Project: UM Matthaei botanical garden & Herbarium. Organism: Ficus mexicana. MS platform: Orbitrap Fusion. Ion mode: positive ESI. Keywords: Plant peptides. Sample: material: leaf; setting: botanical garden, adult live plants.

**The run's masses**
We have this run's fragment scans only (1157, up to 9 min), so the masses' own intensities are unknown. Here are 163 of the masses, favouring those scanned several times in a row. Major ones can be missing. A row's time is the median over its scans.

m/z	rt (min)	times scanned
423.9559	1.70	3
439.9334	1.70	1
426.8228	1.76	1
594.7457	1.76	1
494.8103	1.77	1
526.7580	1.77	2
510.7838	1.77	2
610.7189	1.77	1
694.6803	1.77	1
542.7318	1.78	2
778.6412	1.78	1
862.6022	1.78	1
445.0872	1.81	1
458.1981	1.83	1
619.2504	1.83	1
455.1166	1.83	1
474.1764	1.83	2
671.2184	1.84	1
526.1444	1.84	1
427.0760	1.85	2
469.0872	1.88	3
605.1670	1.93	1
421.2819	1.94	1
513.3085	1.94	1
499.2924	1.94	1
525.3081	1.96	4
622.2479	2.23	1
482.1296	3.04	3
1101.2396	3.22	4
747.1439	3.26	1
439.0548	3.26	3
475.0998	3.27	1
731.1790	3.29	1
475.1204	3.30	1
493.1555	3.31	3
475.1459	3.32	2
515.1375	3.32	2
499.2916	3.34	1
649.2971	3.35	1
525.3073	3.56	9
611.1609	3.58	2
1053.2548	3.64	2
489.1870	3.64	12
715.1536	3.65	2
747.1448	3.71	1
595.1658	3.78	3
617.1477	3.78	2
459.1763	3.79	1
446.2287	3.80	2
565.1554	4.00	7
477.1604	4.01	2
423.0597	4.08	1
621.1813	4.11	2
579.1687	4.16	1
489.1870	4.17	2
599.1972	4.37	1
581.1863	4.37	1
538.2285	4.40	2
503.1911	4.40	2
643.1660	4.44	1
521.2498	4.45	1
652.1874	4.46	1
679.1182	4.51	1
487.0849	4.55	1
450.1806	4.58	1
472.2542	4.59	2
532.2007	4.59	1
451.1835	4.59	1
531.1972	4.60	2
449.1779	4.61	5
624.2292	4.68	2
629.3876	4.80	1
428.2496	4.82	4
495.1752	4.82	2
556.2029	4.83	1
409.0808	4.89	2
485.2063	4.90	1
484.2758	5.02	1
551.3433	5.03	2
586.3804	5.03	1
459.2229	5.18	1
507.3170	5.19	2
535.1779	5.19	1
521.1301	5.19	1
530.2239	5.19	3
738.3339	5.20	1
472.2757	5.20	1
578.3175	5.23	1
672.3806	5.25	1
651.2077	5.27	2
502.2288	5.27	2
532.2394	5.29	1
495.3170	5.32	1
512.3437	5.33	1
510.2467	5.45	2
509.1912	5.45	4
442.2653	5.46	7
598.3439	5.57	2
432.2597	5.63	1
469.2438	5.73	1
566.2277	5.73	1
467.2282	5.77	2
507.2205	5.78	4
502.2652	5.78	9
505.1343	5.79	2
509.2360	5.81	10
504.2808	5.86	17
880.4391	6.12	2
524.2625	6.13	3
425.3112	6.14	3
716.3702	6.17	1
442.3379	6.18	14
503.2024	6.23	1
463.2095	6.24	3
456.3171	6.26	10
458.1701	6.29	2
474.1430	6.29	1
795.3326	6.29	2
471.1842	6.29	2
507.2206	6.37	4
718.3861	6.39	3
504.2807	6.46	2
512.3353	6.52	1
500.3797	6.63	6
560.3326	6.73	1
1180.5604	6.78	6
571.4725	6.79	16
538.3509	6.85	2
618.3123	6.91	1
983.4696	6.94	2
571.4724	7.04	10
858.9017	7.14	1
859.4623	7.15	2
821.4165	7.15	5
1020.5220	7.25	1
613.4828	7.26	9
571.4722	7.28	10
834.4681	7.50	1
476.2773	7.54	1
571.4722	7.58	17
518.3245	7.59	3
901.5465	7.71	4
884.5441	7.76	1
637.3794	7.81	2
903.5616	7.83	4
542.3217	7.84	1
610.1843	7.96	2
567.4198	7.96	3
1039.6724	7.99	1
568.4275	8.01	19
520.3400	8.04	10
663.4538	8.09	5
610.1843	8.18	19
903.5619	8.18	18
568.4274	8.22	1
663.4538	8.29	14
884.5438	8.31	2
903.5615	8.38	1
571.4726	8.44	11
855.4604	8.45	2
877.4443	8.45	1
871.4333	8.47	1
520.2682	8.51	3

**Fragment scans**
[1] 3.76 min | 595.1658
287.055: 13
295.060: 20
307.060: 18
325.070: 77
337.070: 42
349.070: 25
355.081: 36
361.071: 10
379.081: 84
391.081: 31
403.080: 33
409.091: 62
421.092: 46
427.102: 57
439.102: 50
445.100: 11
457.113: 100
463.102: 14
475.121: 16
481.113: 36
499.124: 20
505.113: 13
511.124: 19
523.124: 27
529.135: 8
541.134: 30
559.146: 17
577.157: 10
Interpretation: Neutral formula C27H30O15 ([M+H]+); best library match Vicenin 2, SMILES O=c1cc(-c2ccc(O)cc2)oc2c(C3OC(CO)C(O)C(O)C3O)c(O)c(C3OC(CO)C(O)C(O)C3O)c(O)c12.
Annotated peaks: 559.146 C27H27O13+; 541.134 C27H25O12+; 523.124 C27H23O11+; 511.124 C26H23O11+; 505.113 C27H21O10+; 499.124 C25H23O11+; 481.113 C25H21O10+; 463.102 C25H19O9+; 457.113 C23H21O10+; 445.100 C18H21O13+; 427.102 C22H19O9+; 355.081 C19H15O7+; 337.070 C19H13O6+; 325.070 C18H13O6+; 307.060 C18H11O5+; 295.060 C17H11O5+; 287.055 C15H11O6+

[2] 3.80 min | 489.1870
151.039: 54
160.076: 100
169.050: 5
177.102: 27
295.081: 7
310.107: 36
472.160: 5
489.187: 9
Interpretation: C24H29N2O9+; most likely C24H28N2O9 as [M+H]+. No structure assigned.
Annotated peaks: 489.187 precursor; 472.160 C24H26NO9+; 310.107 C18H16NO4+; 295.081 C14H15O7+; 177.102 C10H13N2O+; 169.050 C8H9O4+; 160.076 C10H10NO+; 151.039 C8H7O3+

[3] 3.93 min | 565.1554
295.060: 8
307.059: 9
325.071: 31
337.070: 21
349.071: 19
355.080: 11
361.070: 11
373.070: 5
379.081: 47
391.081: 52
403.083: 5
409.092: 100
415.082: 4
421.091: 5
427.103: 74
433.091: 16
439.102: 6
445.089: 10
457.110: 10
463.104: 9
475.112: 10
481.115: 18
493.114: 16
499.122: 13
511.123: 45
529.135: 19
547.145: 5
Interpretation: Isoschaftoside, C26H28O14, [M+H]+, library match (level 2). SMILES O=c1cc(-c2ccc(O)cc2)oc2c(C3OC(CO)C(O)C(O)C3O)c(O)c(C3OCC(O)C(O)C3O)c(O)c12 Could also be Schaftoside (O=c1cc(-c2ccc(O)cc2)oc2c(C3OCC(O)C(O)C3O)c(O)c(C3OC(CO)C(O)C(O)C3O)c(O)c12).
Annotated peaks: 529.135 C26H25O12+; 511.123 C26H23O11+; 499.122 C25H23O11+; 493.114 C26H21O10+; 481.115 C25H21O10+; 463.104 C25H19O9+; 439.102 C23H19O9+; 433.091 C24H17O8+; 427.103 C22H19O9+; 421.091 C23H17O8+; 415.082 C24H15O7+; 403.083 C23H15O7+; 355.080 C19H15O7+; 337.070 C19H13O6+; 325.071 C18H13O6+; 295.060 C17H11O5+

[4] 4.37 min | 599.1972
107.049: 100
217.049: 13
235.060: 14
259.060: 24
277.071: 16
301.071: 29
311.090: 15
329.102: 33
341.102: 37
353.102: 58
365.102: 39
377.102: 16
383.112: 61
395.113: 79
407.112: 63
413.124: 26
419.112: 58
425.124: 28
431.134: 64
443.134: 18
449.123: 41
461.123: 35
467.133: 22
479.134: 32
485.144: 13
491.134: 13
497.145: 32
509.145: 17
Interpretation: [M+H]+ of C27H34O15; best candidate, uncertain: Phloretin + C-Hex, C-Hex, O=C(CCc1ccc(O)cc1)c1c(O)c(C2OC(CO)C(O)C(O)C2O)c(O)c(C2OC(CO)C(O)C(O)C2O)c1O. Likely class: Linear 1,3-diarylpropanoids.
Annotated peaks: 509.145 C27H25O10+; 497.145 C26H25O10+; 485.144 C25H25O10+; 479.134 C26H23O9+; 467.133 C25H23O9+; 449.123 C25H21O8+; 431.134 C22H23O9+; 419.112 C24H19O7+; 341.102 C19H17O6+; 329.102 C18H17O6+; 311.090 C18H15O5+; 301.071 C16H13O6+; 277.071 C14H13O6+; 259.060 C14H11O5+; 235.060 C12H11O5+; 217.049 C12H9O4+; 107.049 C7H7O+
Candidates for C27H34O15 [M+H]+, with the chance of each: 0.52 Phloretin + C-Hex, C-Hex, O=C(CCc1ccc(O)cc1)c1c(O)c(C2OC(CO)C(O)C(O)C2O)c(O)c(C2OC(CO)C(O)C(O)C2O)c1O; 0.03 O=C(CCc1cc(C2OC(CO)C(O)C(O)C2O)c(O)c(C2OC(CO)C(O)C(O)C2O)c1)c1c(O)cc(O)cc1O; 0.45 other

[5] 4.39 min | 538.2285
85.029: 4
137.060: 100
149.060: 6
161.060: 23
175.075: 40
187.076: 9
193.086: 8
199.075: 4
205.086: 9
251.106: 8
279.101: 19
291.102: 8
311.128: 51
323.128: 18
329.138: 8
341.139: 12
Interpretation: [M+NH4]+ of C26H32O11; a weak lead is COc1cc(C2Oc3c(OC)cc(C=CCO)cc3C2COC2OC(CO)C(O)C(O)C2O)ccc1O or something close to it. Likely class: 2-arylbenzofuran flavonoids.
Annotated peaks: 341.139 C20H21O5+; 329.138 C19H21O5+; 311.128 C19H19O4+; 291.102 C19H15O3+; 279.101 C18H15O3+; 251.106 C17H15O2+; 205.086 C12H13O3+; 199.075 C13H11O2+; 193.086 C11H13O3+; 187.076 C12H11O2+; 175.075 C11H11O2+; 161.060 C10H9O2+; 149.060 C9H9O2+; 137.060 C8H9O2+; 85.029 C4H5O2+

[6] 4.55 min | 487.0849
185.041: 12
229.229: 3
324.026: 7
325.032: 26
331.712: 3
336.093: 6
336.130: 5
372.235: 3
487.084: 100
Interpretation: [M+Na]+ of C21H20O12; a weak lead is Hyperoside, O=c1c(OC2OC(CO)C(O)C(O)C2O)c(-c2ccc(O)c(O)c2)oc2cc(O)cc(O)c12 or something close to it. Likely class: Flavonoids.
Annotated peaks: 487.084 precursor; 325.032 C15H10NaO7+; 324.026 C15H9NaO7+•; 185.041 C6H10NaO5+

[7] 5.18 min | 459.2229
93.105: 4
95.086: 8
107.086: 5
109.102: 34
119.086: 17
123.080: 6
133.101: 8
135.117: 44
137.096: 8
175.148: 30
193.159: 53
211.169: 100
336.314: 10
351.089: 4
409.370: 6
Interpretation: [M+H]+ of C22H34O10; a weak lead is CC1=CC(=O)CC(C)(C)C1CCC(C)OC1OC(COC(=O)CC(=O)O)C(O)C(O)C1O or something close to it. Likely class: Fatty Acyls.
Annotated peaks: 211.169 C13H23O2+; 193.159 C13H21O+; 175.148 C13H19+; 137.096 C9H13O+; 135.117 C10H15+; 133.101 C10H13+; 123.080 C8H11O+; 119.086 C9H11+; 109.102 C8H13+; 107.086 C8H11+; 95.086 C7H11+

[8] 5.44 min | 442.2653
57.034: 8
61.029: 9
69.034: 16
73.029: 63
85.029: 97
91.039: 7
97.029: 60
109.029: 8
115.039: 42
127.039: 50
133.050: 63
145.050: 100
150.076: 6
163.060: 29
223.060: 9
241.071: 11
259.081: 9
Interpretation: Putatively 2-octoxy-6-[[(2S,3R,4S,5R)-3,4,5-trihydroxyoxan-2-yl]oxymethyl]oxane-3,4,5-triol (C19H36O10, [M+NH4]+): CCCCCCCCOC1OC(COC2OCC(O)C(O)C2O)C(O)C(O)C1O Stereochemistry is not determined.
Annotated peaks: 241.071 C11H13O6+; 223.060 C11H11O5+; 163.060 C6H11O5+; 150.076 C5H12NO4+; 145.050 C6H9O4+; 133.050 C5H9O4+; 127.039 C6H7O3+; 115.039 C5H7O3+; 109.029 C6H5O2+; 97.029 C5H5O2+; 91.039 C3H7O3+; 85.029 C4H5O2+; 73.029 C3H5O2+; 69.034 C4H5O+; 61.029 C2H5O2+; 57.034 C3H5O+

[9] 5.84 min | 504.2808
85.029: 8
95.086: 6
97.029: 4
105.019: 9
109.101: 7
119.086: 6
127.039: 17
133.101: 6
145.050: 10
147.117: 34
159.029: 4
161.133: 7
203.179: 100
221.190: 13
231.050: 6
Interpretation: C24H42NO10+; most likely C24H38O10 as [M+NH4]+. No structure assigned. Likely class: Prenol lipids.
Annotated peaks: 231.050 C9H11O7+; 221.190 C15H25O+; 203.179 C15H23+; 161.133 C12H17+; 159.029 C6H7O5+; 147.117 C11H15+; 145.050 C6H9O4+; 133.101 C10H13+; 127.039 C6H7O3+; 119.086 C9H11+; 109.101 C8H13+; 105.019 C3H5O4+; 97.029 C5H5O2+; 95.086 C7H11+; 85.029 C4H5O2+

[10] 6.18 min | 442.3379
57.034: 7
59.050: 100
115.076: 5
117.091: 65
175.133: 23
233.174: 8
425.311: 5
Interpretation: [M+NH4]+ of C21H44O8, probably PPG (7), CC(O)COC(C)COC(C)COC(C)COC(C)COC(C)COC(C)CO. Likely class: Organooxygen compounds.
Annotated peaks: 425.311 C21H45O8+; 233.174 C12H25O4+; 175.133 C9H19O3+; 117.091 C6H13O2+; 115.076 C6H11O2+; 59.050 C3H7O+; 57.034 C3H5O+
Candidates for C21H44O8 [M+NH4]+, with the chance of each: 0.86 PPG (7), CC(O)COC(C)COC(C)COC(C)COC(C)COC(C)COC(C)CO; 0.03 CC(O)COCC(C)OCC(C)OCC(C)OCC(C)OCC(C)OCC(C)O; 0.11 other

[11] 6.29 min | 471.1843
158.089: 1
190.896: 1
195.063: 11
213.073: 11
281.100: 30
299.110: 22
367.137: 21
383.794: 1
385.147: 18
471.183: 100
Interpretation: [M+Na]+ of C20H32O11, probably CC(O)CC(=O)OC(C)CC(=O)OC(C)CC(=O)OC(C)CC(=O)OC(C)CC(=O)O. Likely class: Carboxylic acids and derivatives.
Annotated peaks: 471.183 precursor; 385.147 C16H26NaO9+; 367.137 C16H24NaO8+; 299.110 C12H20NaO7+; 281.100 C12H18NaO6+; 213.073 C8H14NaO5+; 195.063 C8H12NaO4+
Candidates for C20H32O11 [M+Na]+, with the chance of each: 0.78 CC(O)CC(=O)OC(C)CC(=O)OC(C)CC(=O)OC(C)CC(=O)OC(C)CC(=O)O; 0.22 other

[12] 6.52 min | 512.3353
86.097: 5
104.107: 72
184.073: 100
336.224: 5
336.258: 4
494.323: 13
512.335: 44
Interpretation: A weak lead: LPC 16:0;O, C24H50NO8P, [M+H]+.
Annotated peaks: 512.335 precursor; 494.323 C24H49NO7P+; 184.073 C5H15NO4P+; 104.107 C5H14NO+; 86.097 C5H12N+

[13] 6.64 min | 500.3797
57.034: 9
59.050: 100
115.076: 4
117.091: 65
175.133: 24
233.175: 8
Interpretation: [M+NH4]+ of C24H50O9, probably PPG (8), CC(O)COC(C)COC(C)COC(C)COC(C)COC(C)COC(C)COC(C)CO. Likely class: Organooxygen compounds.
Annotated peaks: 233.175 C12H25O4+; 175.133 C9H19O3+; 117.091 C6H13O2+; 115.076 C6H11O2+; 59.050 C3H7O+; 57.034 C3H5O+
Candidates for C24H50O9 [M+NH4]+, with the chance of each: 0.72 PPG (8), CC(O)COC(C)COC(C)COC(C)COC(C)COC(C)COC(C)COC(C)CO; 0.06 CC(O)COC(C)COC(C)COC(C)COCC(C)OCC(C)OCC(C)OCC(C)O; 0.22 other

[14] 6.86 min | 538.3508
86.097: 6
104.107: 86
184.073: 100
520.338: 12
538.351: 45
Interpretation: [M+H]+ of LPC 18:1;O, C26H52NO8P.
Annotated peaks: 538.351 precursor; 520.338 C26H51NO7P+; 184.073 C5H15NO4P+; 104.107 C5H14NO+; 86.097 C5H12N+

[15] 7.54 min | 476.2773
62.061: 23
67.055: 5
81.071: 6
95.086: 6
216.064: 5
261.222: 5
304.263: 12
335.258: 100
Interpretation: Lipid: LPE 18:3 (C23H42NO7P, [M+H]+).
Annotated peaks: 335.258 C21H35O3+; 304.263 C20H34NO+; 261.222 C18H29O+; 216.064 C5H15NO6P+; 95.086 C7H11+; 81.071 C6H9+; 67.055 C5H7+; 62.061 C2H8NO+

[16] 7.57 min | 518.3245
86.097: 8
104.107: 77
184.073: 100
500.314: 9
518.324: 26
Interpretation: LPC 18:3, C26H48NO7P, [M+H]+; lysophosphatidylcholine by its class-specific fragments.
Annotated peaks: 518.324 precursor; 500.314 C26H47NO6P+; 184.073 C5H15NO4P+; 104.107 C5H14NO+; 86.097 C5H12N+

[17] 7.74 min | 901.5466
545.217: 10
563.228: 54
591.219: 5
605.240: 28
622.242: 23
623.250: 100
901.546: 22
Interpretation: [M+H]+ of C55H72N4O7; a weak lead is C=CC1=C(C)C2=NC1=CC1=NC(=C(CC)C1=CO)C=c1[nH]c3c(c1C)C(=O)C(O)(C(=O)OC)C=3C1=NC(=C2)C(C)C1CCC(=O)OCC=C(C)CCCC(C)CCCC(C)CCCC(C)C or something close to it.
Annotated peaks: 901.546 precursor; 623.250 C35H35N4O7+; 622.242 C35H34N4O7+•; 605.240 C35H33N4O6+; 563.228 C33H31N4O5+; 545.217 C33H29N4O4+

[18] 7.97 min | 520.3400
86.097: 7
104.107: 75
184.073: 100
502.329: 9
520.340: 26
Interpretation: Level 3: LPC 18:2 | C26H50NO7P | [M+H]+. The chain is known only by its carbons and double bonds.
Annotated peaks: 520.340 precursor; 502.329 C26H49NO6P+; 184.073 C5H15NO4P+; 104.107 C5H14NO+; 86.097 C5H12N+

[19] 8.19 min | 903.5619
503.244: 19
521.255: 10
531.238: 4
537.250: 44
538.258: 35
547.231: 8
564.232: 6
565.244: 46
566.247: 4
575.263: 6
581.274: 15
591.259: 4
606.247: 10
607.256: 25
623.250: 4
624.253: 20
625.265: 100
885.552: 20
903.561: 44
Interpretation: [M+H]+ of C55H74N4O7; a weak lead is C=Cc1c(C)c2cc3nc(c4c5nc(cc6[nH]c(cc1[nH]2)c(C)c6CC)C(C)=C5C(=O)OC4(O)C(=O)OC)C(CCC(=O)OCC=C(C)CCCC(C)CCCC(C)CCCC(C)C)C3C or something close to it. Likely class: Tetrapyrroles and derivatives.
Annotated peaks: 903.561 precursor; 885.552 C55H73N4O6+; 625.265 C35H37N4O7+; 623.250 C35H35N4O7+; 607.256 C35H35N4O6+; 606.247 C37H36NO7+; 591.259 C35H35N4O5+; 581.274 C34H37N4O5+; 565.244 C33H33N4O5+; 537.250 C32H33N4O4+

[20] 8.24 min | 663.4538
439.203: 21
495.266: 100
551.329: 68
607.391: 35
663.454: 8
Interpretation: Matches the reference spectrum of Tris(2,4-di-tert-butylphenyl)phosphate. Formula C42H63O4P, ion [M+H]+, structure CC(C)(C)c1ccc(OP(=O)(Oc2ccc(C(C)(C)C)cc2C(C)(C)C)Oc2ccc(C(C)(C)C)cc2C(C)(C)C)c(C(C)(C)C)c1.
Annotated peaks: 663.454 precursor; 607.391 C38H56O4P+; 551.329 C34H48O4P+; 495.266 C30H40O4P+; 439.203 C26H32O4P+

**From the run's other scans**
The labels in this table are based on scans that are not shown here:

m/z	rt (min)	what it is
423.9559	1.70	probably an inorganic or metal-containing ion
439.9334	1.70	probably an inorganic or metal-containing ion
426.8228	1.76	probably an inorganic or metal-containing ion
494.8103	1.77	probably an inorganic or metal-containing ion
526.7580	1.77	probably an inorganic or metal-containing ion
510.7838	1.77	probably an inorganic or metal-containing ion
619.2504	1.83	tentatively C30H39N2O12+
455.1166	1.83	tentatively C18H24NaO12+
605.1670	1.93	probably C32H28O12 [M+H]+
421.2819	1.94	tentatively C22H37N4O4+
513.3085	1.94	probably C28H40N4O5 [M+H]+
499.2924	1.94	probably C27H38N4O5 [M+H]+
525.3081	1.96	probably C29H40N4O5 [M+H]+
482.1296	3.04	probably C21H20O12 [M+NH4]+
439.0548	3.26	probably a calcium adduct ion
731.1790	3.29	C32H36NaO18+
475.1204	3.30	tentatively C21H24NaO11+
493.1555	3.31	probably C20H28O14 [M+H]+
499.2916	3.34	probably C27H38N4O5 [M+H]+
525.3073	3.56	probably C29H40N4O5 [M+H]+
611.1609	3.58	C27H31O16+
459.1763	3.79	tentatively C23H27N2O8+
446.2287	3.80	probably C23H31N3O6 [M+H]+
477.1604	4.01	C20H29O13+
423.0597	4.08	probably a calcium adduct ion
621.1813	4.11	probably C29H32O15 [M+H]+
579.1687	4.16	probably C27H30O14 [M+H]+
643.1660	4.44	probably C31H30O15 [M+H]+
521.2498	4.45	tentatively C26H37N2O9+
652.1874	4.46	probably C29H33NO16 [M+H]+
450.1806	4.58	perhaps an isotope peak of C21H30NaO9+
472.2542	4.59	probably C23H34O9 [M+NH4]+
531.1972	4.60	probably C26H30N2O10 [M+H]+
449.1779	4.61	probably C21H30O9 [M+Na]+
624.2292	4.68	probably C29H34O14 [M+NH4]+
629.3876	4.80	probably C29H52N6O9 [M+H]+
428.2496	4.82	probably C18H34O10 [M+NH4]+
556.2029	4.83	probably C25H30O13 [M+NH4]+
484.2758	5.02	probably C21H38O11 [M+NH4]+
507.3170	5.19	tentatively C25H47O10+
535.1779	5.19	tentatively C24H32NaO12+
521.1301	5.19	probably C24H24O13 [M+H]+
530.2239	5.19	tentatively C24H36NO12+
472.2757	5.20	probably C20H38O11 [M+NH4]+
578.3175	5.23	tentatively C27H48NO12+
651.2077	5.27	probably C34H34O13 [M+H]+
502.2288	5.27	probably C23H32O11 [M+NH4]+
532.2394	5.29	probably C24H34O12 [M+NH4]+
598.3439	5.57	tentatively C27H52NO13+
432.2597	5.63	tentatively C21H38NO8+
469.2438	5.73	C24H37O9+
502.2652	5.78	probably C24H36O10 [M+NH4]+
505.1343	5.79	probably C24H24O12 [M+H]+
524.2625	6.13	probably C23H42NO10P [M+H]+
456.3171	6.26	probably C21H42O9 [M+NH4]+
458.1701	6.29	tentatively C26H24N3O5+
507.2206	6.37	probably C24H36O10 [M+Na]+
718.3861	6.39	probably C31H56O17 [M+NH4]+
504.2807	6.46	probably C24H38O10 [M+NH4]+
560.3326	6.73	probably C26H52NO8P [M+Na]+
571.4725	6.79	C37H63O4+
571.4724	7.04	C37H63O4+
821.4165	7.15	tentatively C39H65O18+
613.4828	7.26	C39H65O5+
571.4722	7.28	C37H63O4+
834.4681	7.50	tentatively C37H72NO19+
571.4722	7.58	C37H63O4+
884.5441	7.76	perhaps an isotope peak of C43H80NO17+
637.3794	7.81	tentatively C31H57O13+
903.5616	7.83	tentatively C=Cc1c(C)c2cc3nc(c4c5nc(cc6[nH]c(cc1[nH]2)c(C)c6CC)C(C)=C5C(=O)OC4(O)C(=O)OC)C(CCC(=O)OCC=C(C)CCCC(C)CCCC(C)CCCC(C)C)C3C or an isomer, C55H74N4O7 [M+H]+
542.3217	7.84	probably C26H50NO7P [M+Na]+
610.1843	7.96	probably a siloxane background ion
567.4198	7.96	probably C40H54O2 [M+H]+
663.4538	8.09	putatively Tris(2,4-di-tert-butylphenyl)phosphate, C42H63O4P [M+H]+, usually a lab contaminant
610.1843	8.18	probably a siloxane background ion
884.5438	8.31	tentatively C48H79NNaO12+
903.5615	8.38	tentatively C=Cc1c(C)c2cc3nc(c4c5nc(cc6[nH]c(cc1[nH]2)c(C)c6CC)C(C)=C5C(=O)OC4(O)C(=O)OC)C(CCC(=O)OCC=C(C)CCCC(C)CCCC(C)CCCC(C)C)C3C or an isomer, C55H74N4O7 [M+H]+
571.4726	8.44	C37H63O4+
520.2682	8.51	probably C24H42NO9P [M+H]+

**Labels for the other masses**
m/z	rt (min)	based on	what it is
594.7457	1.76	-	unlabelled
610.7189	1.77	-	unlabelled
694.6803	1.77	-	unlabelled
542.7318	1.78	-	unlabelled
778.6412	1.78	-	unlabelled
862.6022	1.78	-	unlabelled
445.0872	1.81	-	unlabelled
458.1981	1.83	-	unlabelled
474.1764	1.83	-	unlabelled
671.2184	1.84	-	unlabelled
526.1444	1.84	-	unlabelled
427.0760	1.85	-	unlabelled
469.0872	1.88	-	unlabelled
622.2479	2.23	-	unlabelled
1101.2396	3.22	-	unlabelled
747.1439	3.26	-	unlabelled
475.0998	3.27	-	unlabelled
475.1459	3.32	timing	probably [M+H-H2O]+ of the molecule that gives 493.1555 (C20H28O14)
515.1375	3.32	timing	probably [M+Na]+ of the molecule that gives 493.1555 (C20H28O14)
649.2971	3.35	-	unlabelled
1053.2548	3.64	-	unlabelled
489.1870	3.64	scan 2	probably C24H28N2O9 [M+H]+
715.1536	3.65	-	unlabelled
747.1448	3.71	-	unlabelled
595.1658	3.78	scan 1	putatively Vicenin 2, C27H30O15 [M+H]+
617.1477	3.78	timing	probably [M+Na]+ of the molecule that gives 595.1658 (putatively Vicenin 2)
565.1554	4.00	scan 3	putatively Isoschaftoside or an isomer, C26H28O14 [M+H]+
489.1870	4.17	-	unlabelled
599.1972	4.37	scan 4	tentatively Phloretin + C-Hex, C-Hex, C27H34O15 [M+H]+
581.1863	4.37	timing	probably [M+H-H2O]+ of the molecule that gives 599.1972 (tentatively Phloretin + C-Hex, C-Hex)
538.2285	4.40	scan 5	tentatively COc1cc(C2Oc3c(OC)cc(C=CCO)cc3C2COC2OC(CO)C(O)C(O)C2O)ccc1O or an isomer, C26H32O11 [M+NH4]+
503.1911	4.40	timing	probably [M+H-H2O]+ of the molecule that gives 538.2285 (C26H32O11)
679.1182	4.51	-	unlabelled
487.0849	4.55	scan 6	tentatively Hyperoside or an isomer, C21H20O12 [M+Na]+
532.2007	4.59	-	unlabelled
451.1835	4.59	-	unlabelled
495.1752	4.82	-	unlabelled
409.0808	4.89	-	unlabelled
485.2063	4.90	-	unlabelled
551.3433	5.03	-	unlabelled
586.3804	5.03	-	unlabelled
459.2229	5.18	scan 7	tentatively CC1=CC(=O)CC(C)(C)C1CCC(C)OC1OC(COC(=O)CC(=O)O)C(O)C(O)C1O or an isomer, C22H34O10 [M+H]+
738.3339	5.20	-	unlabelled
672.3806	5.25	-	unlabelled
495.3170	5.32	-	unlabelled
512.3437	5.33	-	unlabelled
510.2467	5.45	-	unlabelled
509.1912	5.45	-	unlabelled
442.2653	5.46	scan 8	putatively 2-octoxy-6-[[(2S,3R,4S,5R)-3,4,5-trihydroxyoxan-2-yl]oxymethyl]oxane-3,4,5-triol or an isomer, C19H36O10 [M+NH4]+
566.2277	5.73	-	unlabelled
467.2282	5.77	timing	probably [M+H-H2O]+ of the molecule that gives 502.2652 (C24H36O10)
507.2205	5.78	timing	probably [M+Na]+ of the molecule that gives 502.2652 (C24H36O10)
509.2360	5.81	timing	probably [M+Na]+ of the molecule that gives 504.2808 (C24H38O10)
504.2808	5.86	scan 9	probably C24H38O10 [M+NH4]+
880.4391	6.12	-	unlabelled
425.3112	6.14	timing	probably [M+H]+ of the molecule that gives 442.3379 (likely PPG (7)), usually a lab contaminant
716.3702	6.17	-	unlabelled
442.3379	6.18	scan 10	likely PPG (7), C21H44O8 [M+NH4]+, usually a lab contaminant
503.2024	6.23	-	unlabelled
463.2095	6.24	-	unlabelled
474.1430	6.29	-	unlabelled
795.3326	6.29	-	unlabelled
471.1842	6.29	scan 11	likely CC(O)CC(=O)OC(C)CC(=O)OC(C)CC(=O)OC(C)CC(=O)OC(C)CC(=O)O, C20H32O11 [M+Na]+
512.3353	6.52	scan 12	tentatively LPC 16:0;O, C24H50NO8P [M+H]+
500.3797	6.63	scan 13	likely PPG (8), C24H50O9 [M+NH4]+, usually a lab contaminant
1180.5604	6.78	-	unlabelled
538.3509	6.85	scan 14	LPC 18:1;O, C26H52NO8P [M+H]+
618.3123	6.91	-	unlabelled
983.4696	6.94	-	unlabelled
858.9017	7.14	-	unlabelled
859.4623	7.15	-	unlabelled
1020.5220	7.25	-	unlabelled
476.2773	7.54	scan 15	LPE 18:3, C23H42NO7P [M+H]+
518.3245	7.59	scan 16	LPC 18:3, C26H48NO7P [M+H]+
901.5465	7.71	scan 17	tentatively C=CC1=C(C)C2=NC1=CC1=NC(=C(CC)C1=CO)C=c1[nH]c3c(c1C)C(=O)C(O)(C(=O)OC)C=3C1=NC(=C2)C(C)C1CCC(=O)OCC=C(C)CCCC(C)CCCC(C)CCCC(C)C or an isomer, C55H72N4O7 [M+H]+
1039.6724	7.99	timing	probably [2M+H]+ of the molecule that gives 520.3400 (LPC 18:2)
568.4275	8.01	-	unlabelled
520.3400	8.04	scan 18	LPC 18:2, C26H50NO7P [M+H]+
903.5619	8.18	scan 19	tentatively C=Cc1c(C)c2cc3nc(c4c5nc(cc6[nH]c(cc1[nH]2)c(C)c6CC)C(C)=C5C(=O)OC4(O)C(=O)OC)C(CCC(=O)OCC=C(C)CCCC(C)CCCC(C)CCCC(C)C)C3C or an isomer, C55H74N4O7 [M+H]+
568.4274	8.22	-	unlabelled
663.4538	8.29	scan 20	putatively Tris(2,4-di-tert-butylphenyl)phosphate, C42H63O4P [M+H]+, usually a lab contaminant
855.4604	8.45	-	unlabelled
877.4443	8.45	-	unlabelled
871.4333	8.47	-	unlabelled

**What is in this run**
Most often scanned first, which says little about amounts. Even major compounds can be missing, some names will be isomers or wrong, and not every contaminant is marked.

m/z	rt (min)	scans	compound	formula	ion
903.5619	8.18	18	tentatively C=Cc1c(C)c2cc3nc(c4c5nc(cc6[nH]c(cc1[nH]2)c(C)c6CC)C(C)=C5C(=O)OC4(O)C(=O)OC)C(CCC(=O)OCC=C(C)CCCC(C)CCCC(C)CCCC(C)C)C3C or an isomer	C55H74N4O7	[M+H]+
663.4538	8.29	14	putatively Tris(2,4-di-tert-butylphenyl)phosphate, usually a lab contaminant	C42H63O4P	[M+H]+
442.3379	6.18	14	likely PPG (7), usually a lab contaminant	C21H44O8	[M+NH4]+
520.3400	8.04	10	LPC 18:2	C26H50NO7P	[M+H]+
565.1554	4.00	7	putatively Isoschaftoside or an isomer	C26H28O14	[M+H]+
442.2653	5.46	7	putatively 2-octoxy-6-[[(2S,3R,4S,5R)-3,4,5-trihydroxyoxan-2-yl]oxymethyl]oxane-3,4,5-triol or an isomer	C19H36O10	[M+NH4]+
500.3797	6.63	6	likely PPG (8), usually a lab contaminant	C24H50O9	[M+NH4]+
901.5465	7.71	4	tentatively C=CC1=C(C)C2=NC1=CC1=NC(=C(CC)C1=CO)C=c1[nH]c3c(c1C)C(=O)C(O)(C(=O)OC)C=3C1=NC(=C2)C(C)C1CCC(=O)OCC=C(C)CCCC(C)CCCC(C)CCCC(C)C or an isomer	C55H72N4O7	[M+H]+
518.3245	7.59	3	LPC 18:3	C26H48NO7P	[M+H]+
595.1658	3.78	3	putatively Vicenin 2	C27H30O15	[M+H]+
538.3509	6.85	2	LPC 18:1;O	C26H52NO8P	[M+H]+
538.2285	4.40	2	tentatively COc1cc(C2Oc3c(OC)cc(C=CCO)cc3C2COC2OC(CO)C(O)C(O)C2O)ccc1O or an isomer	C26H32O11	[M+NH4]+
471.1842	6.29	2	likely CC(O)CC(=O)OC(C)CC(=O)OC(C)CC(=O)OC(C)CC(=O)OC(C)CC(=O)O	C20H32O11	[M+Na]+
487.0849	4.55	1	tentatively Hyperoside or an isomer	C21H20O12	[M+Na]+
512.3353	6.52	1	tentatively LPC 16:0;O	C24H50NO8P	[M+H]+
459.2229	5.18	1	tentatively CC1=CC(=O)CC(C)(C)C1CCC(C)OC1OC(COC(=O)CC(=O)O)C(O)C(O)C1O or an isomer	C22H34O10	[M+H]+
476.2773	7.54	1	LPE 18:3	C23H42NO7P	[M+H]+
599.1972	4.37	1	tentatively Phloretin + C-Hex, C-Hex	C27H34O15	[M+H]+